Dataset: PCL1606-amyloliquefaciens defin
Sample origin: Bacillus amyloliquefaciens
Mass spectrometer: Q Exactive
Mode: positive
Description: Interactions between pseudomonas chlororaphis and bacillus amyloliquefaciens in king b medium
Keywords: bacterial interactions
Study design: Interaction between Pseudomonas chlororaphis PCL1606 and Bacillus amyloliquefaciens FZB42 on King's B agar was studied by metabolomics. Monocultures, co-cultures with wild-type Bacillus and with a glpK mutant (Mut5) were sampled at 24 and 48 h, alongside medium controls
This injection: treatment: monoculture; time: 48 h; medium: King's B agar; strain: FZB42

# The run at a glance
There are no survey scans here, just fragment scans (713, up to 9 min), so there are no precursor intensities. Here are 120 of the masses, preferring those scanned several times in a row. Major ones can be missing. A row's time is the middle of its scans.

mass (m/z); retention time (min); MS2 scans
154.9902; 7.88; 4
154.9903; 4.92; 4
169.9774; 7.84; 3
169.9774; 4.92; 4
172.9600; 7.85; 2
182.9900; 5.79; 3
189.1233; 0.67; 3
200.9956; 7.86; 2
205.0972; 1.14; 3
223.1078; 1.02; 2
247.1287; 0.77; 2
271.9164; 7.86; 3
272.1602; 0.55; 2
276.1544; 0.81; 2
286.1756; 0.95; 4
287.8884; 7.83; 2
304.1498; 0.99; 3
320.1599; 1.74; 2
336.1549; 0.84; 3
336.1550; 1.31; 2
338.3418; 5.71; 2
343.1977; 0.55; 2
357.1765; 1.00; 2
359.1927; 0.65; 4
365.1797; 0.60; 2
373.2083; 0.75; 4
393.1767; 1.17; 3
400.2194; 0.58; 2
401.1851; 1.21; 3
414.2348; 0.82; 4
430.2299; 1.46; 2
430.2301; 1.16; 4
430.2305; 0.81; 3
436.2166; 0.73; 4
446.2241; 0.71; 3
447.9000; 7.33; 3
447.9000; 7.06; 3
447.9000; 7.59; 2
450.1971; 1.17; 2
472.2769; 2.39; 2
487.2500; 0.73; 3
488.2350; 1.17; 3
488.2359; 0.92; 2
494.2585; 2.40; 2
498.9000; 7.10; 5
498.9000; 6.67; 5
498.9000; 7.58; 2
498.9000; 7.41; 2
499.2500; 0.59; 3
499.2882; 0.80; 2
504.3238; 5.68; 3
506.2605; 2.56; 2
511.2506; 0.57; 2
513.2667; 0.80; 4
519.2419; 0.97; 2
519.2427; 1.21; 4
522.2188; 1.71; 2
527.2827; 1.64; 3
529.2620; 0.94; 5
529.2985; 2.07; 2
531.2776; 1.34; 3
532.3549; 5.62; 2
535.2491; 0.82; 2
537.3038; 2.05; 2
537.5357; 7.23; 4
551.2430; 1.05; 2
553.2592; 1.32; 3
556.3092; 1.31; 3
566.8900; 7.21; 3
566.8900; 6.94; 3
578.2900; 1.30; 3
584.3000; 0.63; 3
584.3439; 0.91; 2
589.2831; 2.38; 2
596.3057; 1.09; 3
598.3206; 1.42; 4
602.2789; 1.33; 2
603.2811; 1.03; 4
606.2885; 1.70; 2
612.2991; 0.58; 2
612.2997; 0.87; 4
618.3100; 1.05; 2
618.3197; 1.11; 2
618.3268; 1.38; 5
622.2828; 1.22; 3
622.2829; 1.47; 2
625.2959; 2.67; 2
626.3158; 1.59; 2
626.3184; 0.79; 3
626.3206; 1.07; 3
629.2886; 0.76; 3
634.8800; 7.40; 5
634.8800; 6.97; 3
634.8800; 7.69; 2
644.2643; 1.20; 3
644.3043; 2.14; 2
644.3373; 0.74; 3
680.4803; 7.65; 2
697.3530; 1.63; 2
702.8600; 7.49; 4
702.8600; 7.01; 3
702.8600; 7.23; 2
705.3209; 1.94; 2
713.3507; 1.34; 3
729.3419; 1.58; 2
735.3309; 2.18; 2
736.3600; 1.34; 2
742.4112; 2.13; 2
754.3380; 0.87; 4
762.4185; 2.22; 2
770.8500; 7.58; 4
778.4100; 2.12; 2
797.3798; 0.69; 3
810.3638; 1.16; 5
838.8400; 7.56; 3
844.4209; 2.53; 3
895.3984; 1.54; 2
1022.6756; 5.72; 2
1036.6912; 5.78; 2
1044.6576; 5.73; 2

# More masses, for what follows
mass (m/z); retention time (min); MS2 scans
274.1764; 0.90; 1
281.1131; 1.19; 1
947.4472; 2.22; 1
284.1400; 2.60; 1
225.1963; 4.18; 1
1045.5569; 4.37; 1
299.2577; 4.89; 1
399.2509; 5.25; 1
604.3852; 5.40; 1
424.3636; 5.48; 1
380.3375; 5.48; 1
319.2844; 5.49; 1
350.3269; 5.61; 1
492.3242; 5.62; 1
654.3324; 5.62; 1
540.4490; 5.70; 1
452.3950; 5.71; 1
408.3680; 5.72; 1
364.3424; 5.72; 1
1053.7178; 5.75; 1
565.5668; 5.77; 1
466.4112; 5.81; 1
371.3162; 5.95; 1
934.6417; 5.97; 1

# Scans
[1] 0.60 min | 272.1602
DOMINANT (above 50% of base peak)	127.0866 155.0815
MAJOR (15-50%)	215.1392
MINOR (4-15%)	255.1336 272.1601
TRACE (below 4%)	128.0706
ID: Likely Gly-Pro-Val, CC(C)C(NC(=O)C1CCCN1C(=O)CN)C(=O)O or a close isomer (C12H21N3O4, [M+H]+). Confidence 0.74. Class: Polypeptides.
Fragment ions: 127.0866 C6H11N2O+ | 155.0815 C7H11N2O2+ | 215.1392 C10H19N2O3+ (loss of C2H3NO) | 255.1336 C12H19N2O4+ (loss of NH3) | 272.1601 C12H22N3O4+ precursor

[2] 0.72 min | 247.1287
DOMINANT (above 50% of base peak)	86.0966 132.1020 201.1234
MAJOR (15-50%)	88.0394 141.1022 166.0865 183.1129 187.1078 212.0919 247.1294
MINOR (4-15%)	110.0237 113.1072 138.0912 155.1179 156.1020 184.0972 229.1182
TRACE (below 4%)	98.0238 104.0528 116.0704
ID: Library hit: aspartylleucine; C10H18N2O5; [M+H]+; CC(C)CC(NC(=O)C(N)CC(=O)O)C(=O)O. A positional isomer or stereoisomer could give the same spectrum. Class: Organic acids and derivatives / Carboxylic acids and derivatives.
Fragment ions: 86.0966 C5H12N+ | 88.0394 C3H6NO2+ | 98.0238 C4H4NO2+ | 110.0237 C5H4NO2+ | 113.1072 C6H13N2+ | 116.0704 C5H10NO2+ | 132.1020 C6H14NO2+ | 141.1022 C7H13N2O+ | 155.1179 C8H15N2O+ (loss of C2H4O4) | 156.1020 C8H14NO2+ (loss of C2H5NO3) | 166.0865 C9H12NO2+ | 183.1129 C9H15N2O2+ (loss of CH2O2 + H2O) | 184.0972 C9H14NO3+ (loss of CH5NO2) | 187.1078 C8H15N2O3+ (loss of C2H4O2) | 201.1234 C9H17N2O3+ (loss of CH2O2) | 212.0919 C10H14NO4+ (loss of H2O + NH3) | 229.1182 C10H17N2O4+ (loss of H2O) | 247.1294 C10H19N2O5+ precursor

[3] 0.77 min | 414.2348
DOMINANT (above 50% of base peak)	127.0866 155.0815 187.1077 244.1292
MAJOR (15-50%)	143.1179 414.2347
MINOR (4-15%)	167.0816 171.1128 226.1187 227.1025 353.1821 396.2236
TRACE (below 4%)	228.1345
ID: Likely CC(N)C(=O)NC(C(=O)NCC(=O)N1CCCC1C(=O)NC(C)C(=O)O)C(C)C or a close isomer (C18H31N5O6, [M+H]+). Confidence 0.73. Class: Polypeptides.
Fragment ions: 127.0866 C6H11N2O+ | 143.1179 C7H15N2O+ | 155.0815 C7H11N2O2+ | 167.0816 C8H11N2O2+ | 171.1128 C8H15N2O2+ | 187.1077 C8H15N2O3+ | 226.1187 C10H16N3O3+ | 227.1025 C10H15N2O4+ | 244.1292 C10H18N3O4+ | 353.1821 C16H25N4O5+ (loss of C2H7NO) | 396.2236 C18H30N5O5+ (loss of H2O) | 414.2347 C18H32N5O6+ precursor

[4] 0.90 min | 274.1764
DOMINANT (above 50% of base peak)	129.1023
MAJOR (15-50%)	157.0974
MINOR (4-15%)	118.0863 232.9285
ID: Tentatively Gly-Val-Val, CC(C)C(NC(=O)C(NC(=O)CN)C(C)C)C(=O)O or a related isomer (C12H23N3O4, [M+H]+). Confidence 0.63.
Fragment ions: 118.0863 C5H12NO2+ | 129.1023 C6H13N2O+ | 157.0974 C7H13N2O2+

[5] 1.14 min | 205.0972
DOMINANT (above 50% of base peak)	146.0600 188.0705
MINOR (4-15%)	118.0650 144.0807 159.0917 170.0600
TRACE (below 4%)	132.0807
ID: C11H12N2O2, seen as [M+H]+. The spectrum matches Tryptophan, NC(Cc1c[nH]c2ccccc12)C(=O)O (MSI level 2). The isomer O=C(O)CNCc1c[nH]c2ccccc12 fits about as well. Compound class: Organoheterocyclic compounds / Indoles and derivatives.
Fragment ions: 118.0650 C8H8N+ (loss of C3H5NO2) | 132.0807 C9H10N+ (loss of C2H3NO2) | 144.0807 C10H10N+ (loss of CH3NO2) | 146.0600 C9H8NO+ (loss of C2H5NO) | 159.0917 C10H11N2+ (loss of CH2O2) | 170.0600 C11H8NO+ (loss of H2O + NH3) | 188.0705 C11H10NO2+ (loss of NH3)

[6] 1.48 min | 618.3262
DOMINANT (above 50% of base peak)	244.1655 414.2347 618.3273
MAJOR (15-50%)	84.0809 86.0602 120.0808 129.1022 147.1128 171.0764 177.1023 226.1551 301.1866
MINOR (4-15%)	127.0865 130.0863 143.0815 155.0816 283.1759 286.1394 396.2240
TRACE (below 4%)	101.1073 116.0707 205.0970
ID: Likely NCCCCC(NC(=O)C1CCCN1C(=O)CNC(=O)C1CC(O)CN1C(=O)C(Cc1ccccc1)NC(=O)CN)C(=O)O or a close isomer (C29H43N7O8, [M+H]+). Confidence 0.75. Class: Carboxylic acids and derivatives.
Fragment ions: 84.0809 C5H10N+ | 86.0602 C4H8NO+ | 101.1073 C5H13N2+ | 120.0808 C8H10N+ | 127.0865 C6H11N2O+ | 129.1022 C6H13N2O+ | 130.0863 C6H12NO2+ | 143.0815 C6H11N2O2+ | 147.1128 C6H15N2O2+ | 155.0816 C7H11N2O2+ | 171.0764 C7H11N2O3+ | 177.1023 C10H13N2O+ | 226.1551 C11H20N3O2+ | 244.1655 C11H22N3O3+ | 286.1394 C12H20N3O5+ | 301.1866 C13H25N4O4+ | 396.2240 C18H30N5O5+ | 414.2347 C18H32N5O6+ | 618.3273 C29H44N7O8+ precursor

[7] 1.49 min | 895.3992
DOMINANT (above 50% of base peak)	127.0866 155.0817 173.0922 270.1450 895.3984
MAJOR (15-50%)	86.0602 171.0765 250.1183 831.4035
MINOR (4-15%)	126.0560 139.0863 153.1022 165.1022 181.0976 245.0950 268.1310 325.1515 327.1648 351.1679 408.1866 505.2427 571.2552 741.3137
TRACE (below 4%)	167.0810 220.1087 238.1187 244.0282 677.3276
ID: Tentatively CSCCC(NC(=O)C1CCCN1C(=O)CNC(=O)C1CC(O)CN1C(=O)C1CCCN1C(=O)CNC(=O)C1CC(O)CN1C(=O)C1CCCN1C(=O)CN)C(=O)NCC(=O)O or a related isomer (C38H58N10O13S, [M+H]+). Confidence 0.52.
Fragment ions: 86.0602 C4H8NO+ | 126.0560 C6H8NO2+ | 127.0866 C6H11N2O+ | 139.0863 C7H11N2O+ | 153.1022 C8H13N2O+ | 155.0817 C7H11N2O2+ | 165.1022 C9H13N2O+ | 171.0765 C7H11N2O3+ | 173.0922 C7H13N2O3+ | 250.1183 C12H16N3O3+ | 895.3984 C38H59N10O13S+ precursor

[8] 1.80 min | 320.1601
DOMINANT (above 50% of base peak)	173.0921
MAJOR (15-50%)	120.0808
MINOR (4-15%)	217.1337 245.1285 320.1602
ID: Likely Phe-Pro-Gly, NC(Cc1ccccc1)C(=O)N1CCCC1C(=O)NCC(=O)O or a close isomer (C16H21N3O4, [M+H]+). Confidence 0.81. Class: Carboxylic acids and derivatives.
Fragment ions: 120.0808 C8H10N+ | 173.0921 C7H13N2O3+ | 217.1337 C13H17N2O+ | 245.1285 C14H17N2O2+ (loss of C2H5NO2) | 320.1602 C16H22N3O4+ precursor

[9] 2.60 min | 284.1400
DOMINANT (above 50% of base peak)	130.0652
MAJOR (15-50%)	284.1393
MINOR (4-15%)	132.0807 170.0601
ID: Neutral formula C16H17N3O2 ([M+H]+); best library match cyclo(L-Trp-L-Pro), SMILES O=C1NC(Cc2c[nH]c3ccccc23)C(=O)N2CCCC12. No standard was run, so an isomer is possible.
Fragment ions: 130.0652 C9H8N+ indolylmethyl (quinolinium) | 132.0807 C9H10N+ from *Cc1c[nH]c2ccccc12 | 170.0601 C11H8NO+ | 284.1393 C16H18N3O2+ precursor

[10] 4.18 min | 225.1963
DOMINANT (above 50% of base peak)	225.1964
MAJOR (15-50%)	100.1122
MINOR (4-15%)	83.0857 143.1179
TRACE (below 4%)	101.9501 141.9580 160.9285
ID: Best structure, with high confidence: Dicyclohexylurea, O=C(NC1CCCCC1)NC1CCCCC1 (C13H24N2O, [M+H]+). Confidence 0.97. Class: Organic carbonic acids and derivatives.
Fragment ions: 83.0857 C6H11+ from *C1CCCCC1 | 100.1122 C6H14N+ from *NC1CCCCC1 | 143.1179 C7H15N2O+ from *NC(=O)NC1CCCCC1 | 225.1964 C13H25N2O+ precursor
Chance of each structure for C13H24N2O [M+H]+: Dicyclohexylurea, O=C(NC1CCCCC1)NC1CCCCC1 0.97 | other 0.03

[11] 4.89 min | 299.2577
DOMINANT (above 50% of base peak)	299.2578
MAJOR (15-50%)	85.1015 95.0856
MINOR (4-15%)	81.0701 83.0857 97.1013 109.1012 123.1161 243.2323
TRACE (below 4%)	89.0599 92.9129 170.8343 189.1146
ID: A weak lead: MG 15:0, C18H36O4, [M+H-H2O]+. Confidence 0.62.
Fragment ions: 81.0701 C6H9+ | 83.0857 C6H11+ | 85.1015 C6H13+ | 95.0856 C7H11+ | 97.1013 C7H13+ | 109.1012 C8H13+ | 123.1161 C9H15+ | 243.2323 C15H31O2+ (loss of C3H4O) | 299.2578 C18H35O3+ precursor

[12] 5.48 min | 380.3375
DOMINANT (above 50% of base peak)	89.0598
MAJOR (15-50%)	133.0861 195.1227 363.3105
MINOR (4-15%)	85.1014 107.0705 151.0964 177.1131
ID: Likely 3,6,9,12-Tetraoxatetracosan-1-ol, CCCCCCCCCCCCOCCOCCOCCOCCO or a close isomer (C20H42O5, [M+NH4]+). Confidence 0.83. Class: Organooxygen compounds.
Fragment ions: 85.1014 C6H13+ | 107.0705 C4H11O3+ | 151.0964 C6H15O4+ | 195.1227 C8H19O5+ | 363.3105 C20H43O5+ (loss of NH3)

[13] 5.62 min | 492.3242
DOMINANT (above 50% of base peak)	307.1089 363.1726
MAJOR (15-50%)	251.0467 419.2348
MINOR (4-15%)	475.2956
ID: Tentatively bis(2,4-ditert-butylphenyl) hydrogen phosphate, CC(C)(C)c1ccc(OP(=O)(O)Oc2ccc(C(C)(C)C)cc2C(C)(C)C)c(C(C)(C)C)c1 (C28H43O4P, [M+NH4]+). Confidence 0.64.
Fragment ions: 251.0467 C12H12O4P+ | 307.1089 C16H20O4P+ | 363.1726 C20H28O4P+ | 419.2348 C24H36O4P+ (loss of C4H11N) | 475.2956 C28H44O4P+ (loss of NH3)
Chance of each structure for C28H43O4P [M+NH4]+: bis(2,4-ditert-butylphenyl) hydrogen phosphate, CC(C)(C)c1ccc(OP(=O)(O)Oc2ccc(C(C)(C)C)cc2C(C)(C)C)c(C(C)(C)C)c1 0.64 | bis(2,6-ditert-butylphenyl) hydrogen phosphate, CC(C)(C)c1cccc(C(C)(C)C)c1OP(=O)(O)Oc1c(C(C)(C)C)cccc1C(C)(C)C 0.04 | bis(3,5-ditert-butylphenyl) hydrogen phosphate, CC(C)(C)c1cc(OP(=O)(O)Oc2cc(C(C)(C)C)cc(C(C)(C)C)c2)cc(C(C)(C)C)c1 0.03 | other 0.29

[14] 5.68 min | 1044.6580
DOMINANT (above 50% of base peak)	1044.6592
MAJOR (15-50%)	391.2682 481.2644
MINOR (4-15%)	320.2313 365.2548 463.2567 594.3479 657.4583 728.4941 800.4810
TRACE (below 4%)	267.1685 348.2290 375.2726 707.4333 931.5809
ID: Level 2: Surfactin B | C52H91N7O13 | [M+Na]+ | CC(C)CCCCCCCCC1CC(=O)NC(CCC(=O)O)C(=O)NC(CC(C)C)C(=O)NC(CC(C)C)C(=O)NC(C(C)C)C(=O)NC(CC(=O)O)C(=O)NC(CC(C)C)C(=O)NC(CC(C)C)C(=O)O1 Chain isomers are possible.
Fragment ions: 267.1685 C12H24N2NaO3+ | 320.2313 C16H31N3NaO2+ | 1044.6592 C52H91N7NaO13+ precursor

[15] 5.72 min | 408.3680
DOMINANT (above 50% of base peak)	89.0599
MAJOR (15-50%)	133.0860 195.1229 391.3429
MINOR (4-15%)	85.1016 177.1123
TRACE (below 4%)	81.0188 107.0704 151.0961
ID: Tentatively 2-[2-[2-(2-tetradecoxyethoxy)ethoxy]ethoxy]ethanol, CCCCCCCCCCCCCCOCCOCCOCCOCCO or a related isomer (C22H46O5, [M+NH4]+). Confidence 0.68. Class: Organooxygen compounds.
Fragment ions: 85.1016 C6H13+ | 195.1229 C8H19O5+ | 391.3429 C22H47O5+ (loss of NH3)

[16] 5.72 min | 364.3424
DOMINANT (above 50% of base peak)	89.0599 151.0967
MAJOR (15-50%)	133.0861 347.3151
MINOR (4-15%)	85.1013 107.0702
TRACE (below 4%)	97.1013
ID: Tentatively 2-[2-(2-tetradecoxyethoxy)ethoxy]ethanol, CCCCCCCCCCCCCCOCCOCCOCCO or a related isomer (C20H42O4, [M+NH4]+). Confidence 0.61. Class: Organooxygen compounds.
Fragment ions: 85.1013 C6H13+ | 107.0702 C4H11O3+ | 151.0967 C6H15O4+ | 347.3151 C20H43O4+ (loss of NH3)

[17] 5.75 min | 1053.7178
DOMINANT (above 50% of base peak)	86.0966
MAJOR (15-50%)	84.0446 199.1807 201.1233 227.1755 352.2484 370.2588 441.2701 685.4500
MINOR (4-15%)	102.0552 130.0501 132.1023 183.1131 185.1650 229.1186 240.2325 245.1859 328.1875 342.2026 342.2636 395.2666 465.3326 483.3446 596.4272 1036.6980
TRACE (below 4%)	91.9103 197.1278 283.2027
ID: Tentatively CCCCCCCCCCCCC1CC(=O)NC(CCC(=O)O)C(=O)NC(CC(C)C)C(=O)NC(CC(C)C)C(=O)NC(C(C)C)C(=O)NC(CC(=O)O)C(=O)NC(CC(C)C)C(=O)NC(CC(C)C)C(=O)O1 or a related isomer (C53H93N7O13, [M+NH4]+). Confidence 0.52. Class: Peptidomimetics.
Fragment ions: 84.0446 C4H6NO+ | 86.0966 C5H12N+ | 102.0552 C4H8NO2+ | 130.0501 C5H8NO3+ | 132.1023 C6H14NO2+ | 183.1131 C9H15N2O2+ | 185.1650 C10H21N2O+ | 199.1807 C11H23N2O+ | 201.1233 C9H17N2O3+ | 227.1755 C12H23N2O2+ | 229.1186 C10H17N2O4+ | 240.2325 C15H30NO+ | 245.1859 C12H25N2O3+ | 342.2636 C19H36NO4+ | 370.2588 C20H36NO5+
Chance of each structure for C53H93N7O13 [M+NH4]+: CCCCCCCCCCCCC1CC(=O)NC(CCC(=O)O)C(=O)NC(CC(C)C)C(=O)NC(CC(C)C)C(=O)NC(C(C)C)C(=O)NC(CC(=O)O)C(=O)NC(CC(C)C)C(=O)NC(CC(C)C)C(=O)O1 0.06 | Surfactin C, CC(C)CCCCCCCCCC1CC(O)=NC(CCC(=O)O)C(O)=NC(CC(C)C)C(O)=NC(CC(C)C)C(O)=NC(C(C)C)C(O)=NC(CC(=O)O)C(O)=NC(CC(C)C)C(O)=NC(CC(C)C)C(=O)O1 0.06 | other 0.88

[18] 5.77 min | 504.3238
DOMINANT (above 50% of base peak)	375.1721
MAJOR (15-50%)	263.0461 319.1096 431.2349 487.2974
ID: Tentatively CC(C)(C)c1cc2c(c(C(C)(C)C)c1)OP(=O)(O)Oc1c(cc(C(C)(C)C)cc1C(C)(C)C)C2 (C29H43O4P, [M+NH4]+). Confidence 0.63.
Fragment ions: 263.0461 C13H12O4P+ | 319.1096 C17H20O4P+ | 375.1721 C21H28O4P+ | 431.2349 C25H36O4P+ (loss of C4H11N) | 487.2974 C29H44O4P+ (loss of NH3)
Chance of each structure for C29H43O4P [M+NH4]+: CC(C)(C)c1cc2c(c(C(C)(C)C)c1)OP(=O)(O)Oc1c(cc(C(C)(C)C)cc1C(C)(C)C)C2 0.63 | other 0.37

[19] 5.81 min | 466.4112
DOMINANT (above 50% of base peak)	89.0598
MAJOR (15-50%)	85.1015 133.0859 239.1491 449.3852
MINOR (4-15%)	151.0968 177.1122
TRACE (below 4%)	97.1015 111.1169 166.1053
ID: Tentatively CCCCCCCCCCCCCCCOCCOCCOCCOCCOCCO or a related isomer (C25H52O6, [M+NH4]+). Confidence 0.53.
Fragment ions: 85.1015 C6H13+ | 151.0968 C6H15O4+ | 239.1491 C10H23O6+ | 449.3852 C25H53O6+ (loss of NH3)

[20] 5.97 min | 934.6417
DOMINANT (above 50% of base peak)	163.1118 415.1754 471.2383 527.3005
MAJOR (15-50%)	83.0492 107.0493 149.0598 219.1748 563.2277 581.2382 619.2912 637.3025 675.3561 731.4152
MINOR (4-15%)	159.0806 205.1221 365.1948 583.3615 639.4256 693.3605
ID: [M+NH4]+ of C56H84O10, probably CC(C)(C)c1cc(CCC(=O)OCC(CO)(COC(=O)CCc2cc(C(C)(C)C)c(O)c(C(C)(C)C)c2)COC(=O)CCc2cc(C(C)(C)C)c(O)c(C(C)(C)C)c2)cc(C(C)(C)C)c1O. Confidence 0.75.
Fragment ions: 83.0492 C5H7O+ | 107.0493 C7H7O+ hydroxybenzyl | 149.0598 C9H9O2+ | 159.0806 C11H11O+ | 163.1118 C11H15O+ | 205.1221 C13H17O2+ | 219.1748 C15H23O+ from *Cc1cc(C(C)(C)C)c(O)c(C(C)(C)C)c1 | 365.1948 C20H29O6+ | 415.1754 C23H27O7+ | 471.2383 C27H35O7+ | 527.3005 C31H43O7+ | 581.2382 C32H37O10+ | 583.3615 C35H51O7+ | 637.3025 C36H45O10+ | 639.4256 C39H59O7+
Chance of each structure for C56H84O10 [M+NH4]+: CC(C)(C)c1cc(CCC(=O)OCC(CO)(COC(=O)CCc2cc(C(C)(C)C)c(O)c(C(C)(C)C)c2)COC(=O)CCc2cc(C(C)(C)C)c(O)c(C(C)(C)C)c2)cc(C(C)(C)C)c1O 0.75 | other 0.25

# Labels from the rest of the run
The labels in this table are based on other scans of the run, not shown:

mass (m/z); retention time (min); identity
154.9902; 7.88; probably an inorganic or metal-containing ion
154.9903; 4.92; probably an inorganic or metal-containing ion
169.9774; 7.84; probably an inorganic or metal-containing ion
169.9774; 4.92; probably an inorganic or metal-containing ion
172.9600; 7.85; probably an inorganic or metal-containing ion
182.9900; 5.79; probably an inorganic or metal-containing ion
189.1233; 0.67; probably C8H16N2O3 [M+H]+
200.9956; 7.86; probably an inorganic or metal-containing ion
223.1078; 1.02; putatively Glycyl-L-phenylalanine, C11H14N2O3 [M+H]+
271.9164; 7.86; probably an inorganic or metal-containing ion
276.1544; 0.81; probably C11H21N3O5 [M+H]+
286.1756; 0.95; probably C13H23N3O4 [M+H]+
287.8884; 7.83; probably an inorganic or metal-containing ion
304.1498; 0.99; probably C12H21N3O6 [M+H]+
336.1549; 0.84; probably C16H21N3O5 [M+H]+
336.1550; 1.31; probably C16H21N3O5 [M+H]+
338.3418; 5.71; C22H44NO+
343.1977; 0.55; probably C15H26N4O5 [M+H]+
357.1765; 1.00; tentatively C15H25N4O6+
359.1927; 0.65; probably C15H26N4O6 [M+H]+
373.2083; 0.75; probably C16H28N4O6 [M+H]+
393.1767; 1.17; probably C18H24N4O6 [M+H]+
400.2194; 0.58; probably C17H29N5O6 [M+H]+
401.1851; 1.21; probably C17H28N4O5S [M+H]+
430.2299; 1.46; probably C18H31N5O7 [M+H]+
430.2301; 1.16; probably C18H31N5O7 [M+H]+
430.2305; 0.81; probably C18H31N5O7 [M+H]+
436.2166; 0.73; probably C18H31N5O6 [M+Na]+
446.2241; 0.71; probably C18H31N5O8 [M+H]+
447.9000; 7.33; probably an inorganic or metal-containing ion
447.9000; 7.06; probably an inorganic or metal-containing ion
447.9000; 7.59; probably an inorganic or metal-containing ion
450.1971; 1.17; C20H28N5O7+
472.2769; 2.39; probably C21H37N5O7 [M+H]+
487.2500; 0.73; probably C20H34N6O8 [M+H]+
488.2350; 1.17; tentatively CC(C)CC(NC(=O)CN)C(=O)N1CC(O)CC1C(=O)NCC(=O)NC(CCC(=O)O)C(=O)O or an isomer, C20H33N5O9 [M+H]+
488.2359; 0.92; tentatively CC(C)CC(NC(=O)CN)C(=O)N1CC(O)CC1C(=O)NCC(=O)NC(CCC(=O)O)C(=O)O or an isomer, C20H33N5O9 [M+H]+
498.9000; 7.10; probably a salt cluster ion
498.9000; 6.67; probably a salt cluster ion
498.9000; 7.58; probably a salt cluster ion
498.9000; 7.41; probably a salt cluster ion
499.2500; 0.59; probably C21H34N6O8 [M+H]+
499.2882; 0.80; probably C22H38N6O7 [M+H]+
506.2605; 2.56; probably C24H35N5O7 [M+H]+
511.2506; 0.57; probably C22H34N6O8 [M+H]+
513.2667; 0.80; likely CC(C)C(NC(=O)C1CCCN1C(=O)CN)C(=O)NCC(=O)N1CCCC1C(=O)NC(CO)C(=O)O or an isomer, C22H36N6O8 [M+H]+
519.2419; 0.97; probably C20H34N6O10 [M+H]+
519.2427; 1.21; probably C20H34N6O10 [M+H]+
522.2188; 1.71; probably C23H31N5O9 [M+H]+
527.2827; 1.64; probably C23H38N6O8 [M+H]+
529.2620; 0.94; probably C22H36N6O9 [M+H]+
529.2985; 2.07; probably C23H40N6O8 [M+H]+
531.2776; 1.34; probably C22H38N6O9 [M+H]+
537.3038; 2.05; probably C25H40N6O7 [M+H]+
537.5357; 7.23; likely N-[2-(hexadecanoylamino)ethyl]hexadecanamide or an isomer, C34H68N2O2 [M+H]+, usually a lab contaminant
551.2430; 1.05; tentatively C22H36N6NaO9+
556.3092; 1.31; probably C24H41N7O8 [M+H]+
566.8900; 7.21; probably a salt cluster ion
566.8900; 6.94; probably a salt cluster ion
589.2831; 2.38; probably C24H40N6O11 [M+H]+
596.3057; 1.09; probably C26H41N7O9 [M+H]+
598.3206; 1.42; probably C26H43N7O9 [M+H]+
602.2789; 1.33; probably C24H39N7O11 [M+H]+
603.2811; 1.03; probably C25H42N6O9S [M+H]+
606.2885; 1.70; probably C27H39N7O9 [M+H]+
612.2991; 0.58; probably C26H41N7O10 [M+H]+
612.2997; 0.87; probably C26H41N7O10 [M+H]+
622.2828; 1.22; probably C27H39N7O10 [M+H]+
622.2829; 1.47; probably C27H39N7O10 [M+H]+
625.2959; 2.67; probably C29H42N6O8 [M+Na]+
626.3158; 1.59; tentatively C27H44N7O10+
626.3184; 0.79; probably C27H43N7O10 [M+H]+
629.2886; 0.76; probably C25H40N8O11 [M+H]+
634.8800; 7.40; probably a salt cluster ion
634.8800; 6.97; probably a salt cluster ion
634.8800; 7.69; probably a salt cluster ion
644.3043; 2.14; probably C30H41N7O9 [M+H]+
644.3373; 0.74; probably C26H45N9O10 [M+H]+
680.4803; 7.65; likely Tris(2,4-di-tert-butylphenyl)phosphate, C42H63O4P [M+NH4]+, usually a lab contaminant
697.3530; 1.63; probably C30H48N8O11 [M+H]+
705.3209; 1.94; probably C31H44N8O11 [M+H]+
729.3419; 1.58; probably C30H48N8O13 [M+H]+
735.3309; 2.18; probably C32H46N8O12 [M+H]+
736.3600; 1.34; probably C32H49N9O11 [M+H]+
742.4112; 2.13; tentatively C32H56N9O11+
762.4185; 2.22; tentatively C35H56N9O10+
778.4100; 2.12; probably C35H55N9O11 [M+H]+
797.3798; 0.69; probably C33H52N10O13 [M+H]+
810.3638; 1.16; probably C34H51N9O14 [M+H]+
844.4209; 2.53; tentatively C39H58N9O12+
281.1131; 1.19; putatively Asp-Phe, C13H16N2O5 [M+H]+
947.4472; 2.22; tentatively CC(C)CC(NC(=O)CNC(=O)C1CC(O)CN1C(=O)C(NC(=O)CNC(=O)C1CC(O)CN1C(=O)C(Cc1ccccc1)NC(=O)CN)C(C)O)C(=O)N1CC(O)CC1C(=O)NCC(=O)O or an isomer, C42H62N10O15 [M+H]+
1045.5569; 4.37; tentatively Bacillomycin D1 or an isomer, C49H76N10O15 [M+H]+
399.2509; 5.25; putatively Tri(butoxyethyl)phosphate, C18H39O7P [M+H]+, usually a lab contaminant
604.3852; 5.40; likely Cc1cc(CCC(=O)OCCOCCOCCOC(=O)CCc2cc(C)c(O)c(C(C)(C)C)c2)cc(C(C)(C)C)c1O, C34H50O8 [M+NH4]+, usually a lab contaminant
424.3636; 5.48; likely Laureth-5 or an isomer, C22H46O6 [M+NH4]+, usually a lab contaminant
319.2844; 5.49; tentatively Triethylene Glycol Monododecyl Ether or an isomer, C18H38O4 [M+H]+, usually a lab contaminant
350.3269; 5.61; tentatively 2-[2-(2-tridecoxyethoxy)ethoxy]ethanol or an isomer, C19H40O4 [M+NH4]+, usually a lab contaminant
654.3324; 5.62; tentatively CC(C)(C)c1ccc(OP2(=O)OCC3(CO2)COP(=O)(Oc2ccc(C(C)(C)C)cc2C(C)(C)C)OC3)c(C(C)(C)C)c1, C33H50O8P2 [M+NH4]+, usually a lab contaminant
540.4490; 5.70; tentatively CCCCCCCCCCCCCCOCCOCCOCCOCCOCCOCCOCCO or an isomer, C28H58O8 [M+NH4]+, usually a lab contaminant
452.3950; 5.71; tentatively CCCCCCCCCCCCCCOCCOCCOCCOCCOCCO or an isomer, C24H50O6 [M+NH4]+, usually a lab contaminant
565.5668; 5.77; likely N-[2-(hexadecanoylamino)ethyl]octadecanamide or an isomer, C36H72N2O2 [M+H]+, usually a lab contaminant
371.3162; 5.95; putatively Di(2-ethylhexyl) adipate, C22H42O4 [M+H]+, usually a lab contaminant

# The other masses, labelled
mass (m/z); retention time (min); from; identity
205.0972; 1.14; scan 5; putatively Tryptophan or an isomer, C11H12N2O2 [M+H]+
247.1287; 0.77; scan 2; putatively aspartylleucine or an isomer, C10H18N2O5 [M+H]+
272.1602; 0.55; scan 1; likely Gly-Pro-Val or an isomer, C12H21N3O4 [M+H]+
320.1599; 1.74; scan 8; likely Phe-Pro-Gly or an isomer, C16H21N3O4 [M+H]+
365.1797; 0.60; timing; probably [M+Na]+ of the molecule that gives 343.1977 (C15H26N4O5)
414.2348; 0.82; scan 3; likely CC(N)C(=O)NC(C(=O)NCC(=O)N1CCCC1C(=O)NC(C)C(=O)O)C(C)C or an isomer, C18H31N5O6 [M+H]+
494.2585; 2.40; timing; probably [M+Na]+ of the molecule that gives 472.2769 (C21H37N5O7)
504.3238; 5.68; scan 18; tentatively CC(C)(C)c1cc2c(c(C(C)(C)C)c1)OP(=O)(O)Oc1c(cc(C(C)(C)C)cc1C(C)(C)C)C2, C29H43O4P [M+NH4]+, usually a lab contaminant
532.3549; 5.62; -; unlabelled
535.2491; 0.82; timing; probably [M+Na]+ of the molecule that gives 513.2667 (C22H36N6O8)
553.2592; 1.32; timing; probably [M+Na]+ of the molecule that gives 531.2776 (C22H38N6O9)
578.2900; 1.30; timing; probably [M+Na]+ of the molecule that gives 556.3092 (C24H41N7O8)
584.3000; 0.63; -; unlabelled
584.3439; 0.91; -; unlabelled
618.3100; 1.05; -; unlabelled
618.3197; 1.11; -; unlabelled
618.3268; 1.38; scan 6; likely NCCCCC(NC(=O)C1CCCN1C(=O)CNC(=O)C1CC(O)CN1C(=O)C(Cc1ccccc1)NC(=O)CN)C(=O)O or an isomer, C29H43N7O8 [M+H]+
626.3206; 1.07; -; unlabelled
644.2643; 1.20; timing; probably [M+Na]+ of the molecule that gives 622.2828 (C27H39N7O10)
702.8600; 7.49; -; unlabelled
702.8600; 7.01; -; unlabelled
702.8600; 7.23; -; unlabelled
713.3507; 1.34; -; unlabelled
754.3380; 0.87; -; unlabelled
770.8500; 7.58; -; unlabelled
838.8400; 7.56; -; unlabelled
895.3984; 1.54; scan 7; tentatively CSCCC(NC(=O)C1CCCN1C(=O)CNC(=O)C1CC(O)CN1C(=O)C1CCCN1C(=O)CNC(=O)C1CC(O)CN1C(=O)C1CCCN1C(=O)CN)C(=O)NCC(=O)O or an isomer, C38H58N10O13S [M+H]+
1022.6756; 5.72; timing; probably [M+H]+ of the molecule that gives 1044.6576 (putatively Surfactin B or an isomer)
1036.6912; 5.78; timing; probably [M+H]+ of the molecule that gives 1053.7178 (C53H93N7O13)
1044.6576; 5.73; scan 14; putatively Surfactin B or an isomer, C52H91N7O13 [M+Na]+
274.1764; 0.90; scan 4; tentatively Gly-Val-Val or an isomer, C12H23N3O4 [M+H]+
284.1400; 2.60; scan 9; putatively cyclo(L-Trp-L-Pro), C16H17N3O2 [M+H]+
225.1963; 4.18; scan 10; Dicyclohexylurea, C13H24N2O [M+H]+, usually a lab contaminant
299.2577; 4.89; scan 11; tentatively MG 15:0, C18H36O4 [M+H-H2O]+
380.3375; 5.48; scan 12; likely 3,6,9,12-Tetraoxatetracosan-1-ol or an isomer, C20H42O5 [M+NH4]+, usually a lab contaminant
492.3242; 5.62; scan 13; tentatively bis(2,4-ditert-butylphenyl) hydrogen phosphate, C28H43O4P [M+NH4]+, usually a lab contaminant
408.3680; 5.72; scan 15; tentatively 2-[2-[2-(2-tetradecoxyethoxy)ethoxy]ethoxy]ethanol or an isomer, C22H46O5 [M+NH4]+, usually a lab contaminant
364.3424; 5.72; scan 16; tentatively 2-[2-(2-tetradecoxyethoxy)ethoxy]ethanol or an isomer, C20H42O4 [M+NH4]+, usually a lab contaminant
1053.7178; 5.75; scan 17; tentatively CCCCCCCCCCCCC1CC(=O)NC(CCC(=O)O)C(=O)NC(CC(C)C)C(=O)NC(CC(C)C)C(=O)NC(C(C)C)C(=O)NC(CC(=O)O)C(=O)NC(CC(C)C)C(=O)NC(CC(C)C)C(=O)O1 or an isomer, C53H93N7O13 [M+NH4]+
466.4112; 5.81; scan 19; tentatively CCCCCCCCCCCCCCCOCCOCCOCCOCCOCCO or an isomer, C25H52O6 [M+NH4]+, usually a lab contaminant
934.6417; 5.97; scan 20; likely CC(C)(C)c1cc(CCC(=O)OCC(CO)(COC(=O)CCc2cc(C(C)(C)C)c(O)c(C(C)(C)C)c2)COC(=O)CCc2cc(C(C)(C)C)c(O)c(C(C)(C)C)c2)cc(C(C)(C)C)c1O, C56H84O10 [M+NH4]+, usually a lab contaminant

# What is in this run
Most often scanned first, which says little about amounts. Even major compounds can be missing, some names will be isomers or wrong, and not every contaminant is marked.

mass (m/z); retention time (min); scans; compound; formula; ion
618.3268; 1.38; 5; likely NCCCCC(NC(=O)C1CCCN1C(=O)CNC(=O)C1CC(O)CN1C(=O)C(Cc1ccccc1)NC(=O)CN)C(=O)O or an isomer; C29H43N7O8; [M+H]+
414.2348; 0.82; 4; likely CC(N)C(=O)NC(C(=O)NCC(=O)N1CCCC1C(=O)NC(C)C(=O)O)C(C)C or an isomer; C18H31N5O6; [M+H]+
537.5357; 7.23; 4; likely N-[2-(hexadecanoylamino)ethyl]hexadecanamide or an isomer, usually a lab contaminant; C34H68N2O2; [M+H]+
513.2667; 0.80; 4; likely CC(C)C(NC(=O)C1CCCN1C(=O)CN)C(=O)NCC(=O)N1CCCC1C(=O)NC(CO)C(=O)O or an isomer; C22H36N6O8; [M+H]+
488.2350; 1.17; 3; tentatively CC(C)CC(NC(=O)CN)C(=O)N1CC(O)CC1C(=O)NCC(=O)NC(CCC(=O)O)C(=O)O or an isomer; C20H33N5O9; [M+H]+
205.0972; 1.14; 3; putatively Tryptophan or an isomer; C11H12N2O2; [M+H]+
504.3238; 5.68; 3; tentatively CC(C)(C)c1cc2c(c(C(C)(C)C)c1)OP(=O)(O)Oc1c(cc(C(C)(C)C)cc1C(C)(C)C)C2, usually a lab contaminant; C29H43O4P; [M+NH4]+
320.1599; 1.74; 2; likely Phe-Pro-Gly or an isomer; C16H21N3O4; [M+H]+
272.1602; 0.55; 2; likely Gly-Pro-Val or an isomer; C12H21N3O4; [M+H]+
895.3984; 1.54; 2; tentatively CSCCC(NC(=O)C1CCCN1C(=O)CNC(=O)C1CC(O)CN1C(=O)C1CCCN1C(=O)CNC(=O)C1CC(O)CN1C(=O)C1CCCN1C(=O)CN)C(=O)NCC(=O)O or an isomer; C38H58N10O13S; [M+H]+
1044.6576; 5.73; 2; putatively Surfactin B or an isomer; C52H91N7O13; [M+Na]+
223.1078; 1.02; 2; putatively Glycyl-L-phenylalanine; C11H14N2O3; [M+H]+
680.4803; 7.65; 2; likely Tris(2,4-di-tert-butylphenyl)phosphate, usually a lab contaminant; C42H63O4P; [M+NH4]+
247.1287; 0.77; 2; putatively aspartylleucine or an isomer; C10H18N2O5; [M+H]+
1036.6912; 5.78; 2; tentatively CCCCCCCCCCCCC1CC(=O)NC(CCC(=O)O)C(=O)NC(CC(C)C)C(=O)NC(CC(C)C)C(=O)NC(C(C)C)C(=O)NC(CC(=O)O)C(=O)NC(CC(C)C)C(=O)NC(CC(C)C)C(=O)O1 or an isomer; C53H93N7O13; probably [M+H]+
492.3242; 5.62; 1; tentatively bis(2,4-ditert-butylphenyl) hydrogen phosphate, usually a lab contaminant; C28H43O4P; [M+NH4]+
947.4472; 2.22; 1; tentatively CC(C)CC(NC(=O)CNC(=O)C1CC(O)CN1C(=O)C(NC(=O)CNC(=O)C1CC(O)CN1C(=O)C(Cc1ccccc1)NC(=O)CN)C(C)O)C(=O)N1CC(O)CC1C(=O)NCC(=O)O or an isomer; C42H62N10O15; [M+H]+
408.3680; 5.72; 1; tentatively 2-[2-[2-(2-tetradecoxyethoxy)ethoxy]ethoxy]ethanol or an isomer, usually a lab contaminant; C22H46O5; [M+NH4]+
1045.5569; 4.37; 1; tentatively Bacillomycin D1 or an isomer; C49H76N10O15; [M+H]+
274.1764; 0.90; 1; tentatively Gly-Val-Val or an isomer; C12H23N3O4; [M+H]+
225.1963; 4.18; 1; Dicyclohexylurea, usually a lab contaminant; C13H24N2O; [M+H]+
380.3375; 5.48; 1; likely 3,6,9,12-Tetraoxatetracosan-1-ol or an isomer, usually a lab contaminant; C20H42O5; [M+NH4]+
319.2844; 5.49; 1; tentatively Triethylene Glycol Monododecyl Ether or an isomer, usually a lab contaminant; C18H38O4; [M+H]+
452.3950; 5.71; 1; tentatively CCCCCCCCCCCCCCOCCOCCOCCOCCOCCO or an isomer, usually a lab contaminant; C24H50O6; [M+NH4]+
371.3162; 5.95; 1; putatively Di(2-ethylhexyl) adipate, usually a lab contaminant; C22H42O4; [M+H]+
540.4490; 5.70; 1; tentatively CCCCCCCCCCCCCCOCCOCCOCCOCCOCCOCCOCCO or an isomer, usually a lab contaminant; C28H58O8; [M+NH4]+
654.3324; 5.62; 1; tentatively CC(C)(C)c1ccc(OP2(=O)OCC3(CO2)COP(=O)(Oc2ccc(C(C)(C)C)cc2C(C)(C)C)OC3)c(C(C)(C)C)c1, usually a lab contaminant; C33H50O8P2; [M+NH4]+
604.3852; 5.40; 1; likely Cc1cc(CCC(=O)OCCOCCOCCOC(=O)CCc2cc(C)c(O)c(C(C)(C)C)c2)cc(C(C)(C)C)c1O, usually a lab contaminant; C34H50O8; [M+NH4]+
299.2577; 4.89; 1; tentatively MG 15:0; C18H36O4; [M+H-H2O]+
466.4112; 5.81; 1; tentatively CCCCCCCCCCCCCCCOCCOCCOCCOCCOCCO or an isomer, usually a lab contaminant; C25H52O6; [M+NH4]+
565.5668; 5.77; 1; likely N-[2-(hexadecanoylamino)ethyl]octadecanamide or an isomer, usually a lab contaminant; C36H72N2O2; [M+H]+
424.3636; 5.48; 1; likely Laureth-5 or an isomer, usually a lab contaminant; C22H46O6; [M+NH4]+
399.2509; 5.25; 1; putatively Tri(butoxyethyl)phosphate, usually a lab contaminant; C18H39O7P; [M+H]+
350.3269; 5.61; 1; tentatively 2-[2-(2-tridecoxyethoxy)ethoxy]ethanol or an isomer, usually a lab contaminant; C19H40O4; [M+NH4]+
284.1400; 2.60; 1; putatively cyclo(L-Trp-L-Pro); C16H17N3O2; [M+H]+
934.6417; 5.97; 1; likely CC(C)(C)c1cc(CCC(=O)OCC(CO)(COC(=O)CCc2cc(C(C)(C)C)c(O)c(C(C)(C)C)c2)COC(=O)CCc2cc(C(C)(C)C)c(O)c(C(C)(C)C)c2)cc(C(C)(C)C)c1O, usually a lab contaminant; C56H84O10; [M+NH4]+
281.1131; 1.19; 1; putatively Asp-Phe; C13H16N2O5; [M+H]+
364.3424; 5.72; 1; tentatively 2-[2-(2-tetradecoxyethoxy)ethoxy]ethanol or an isomer, usually a lab contaminant; C20H42O4; [M+NH4]+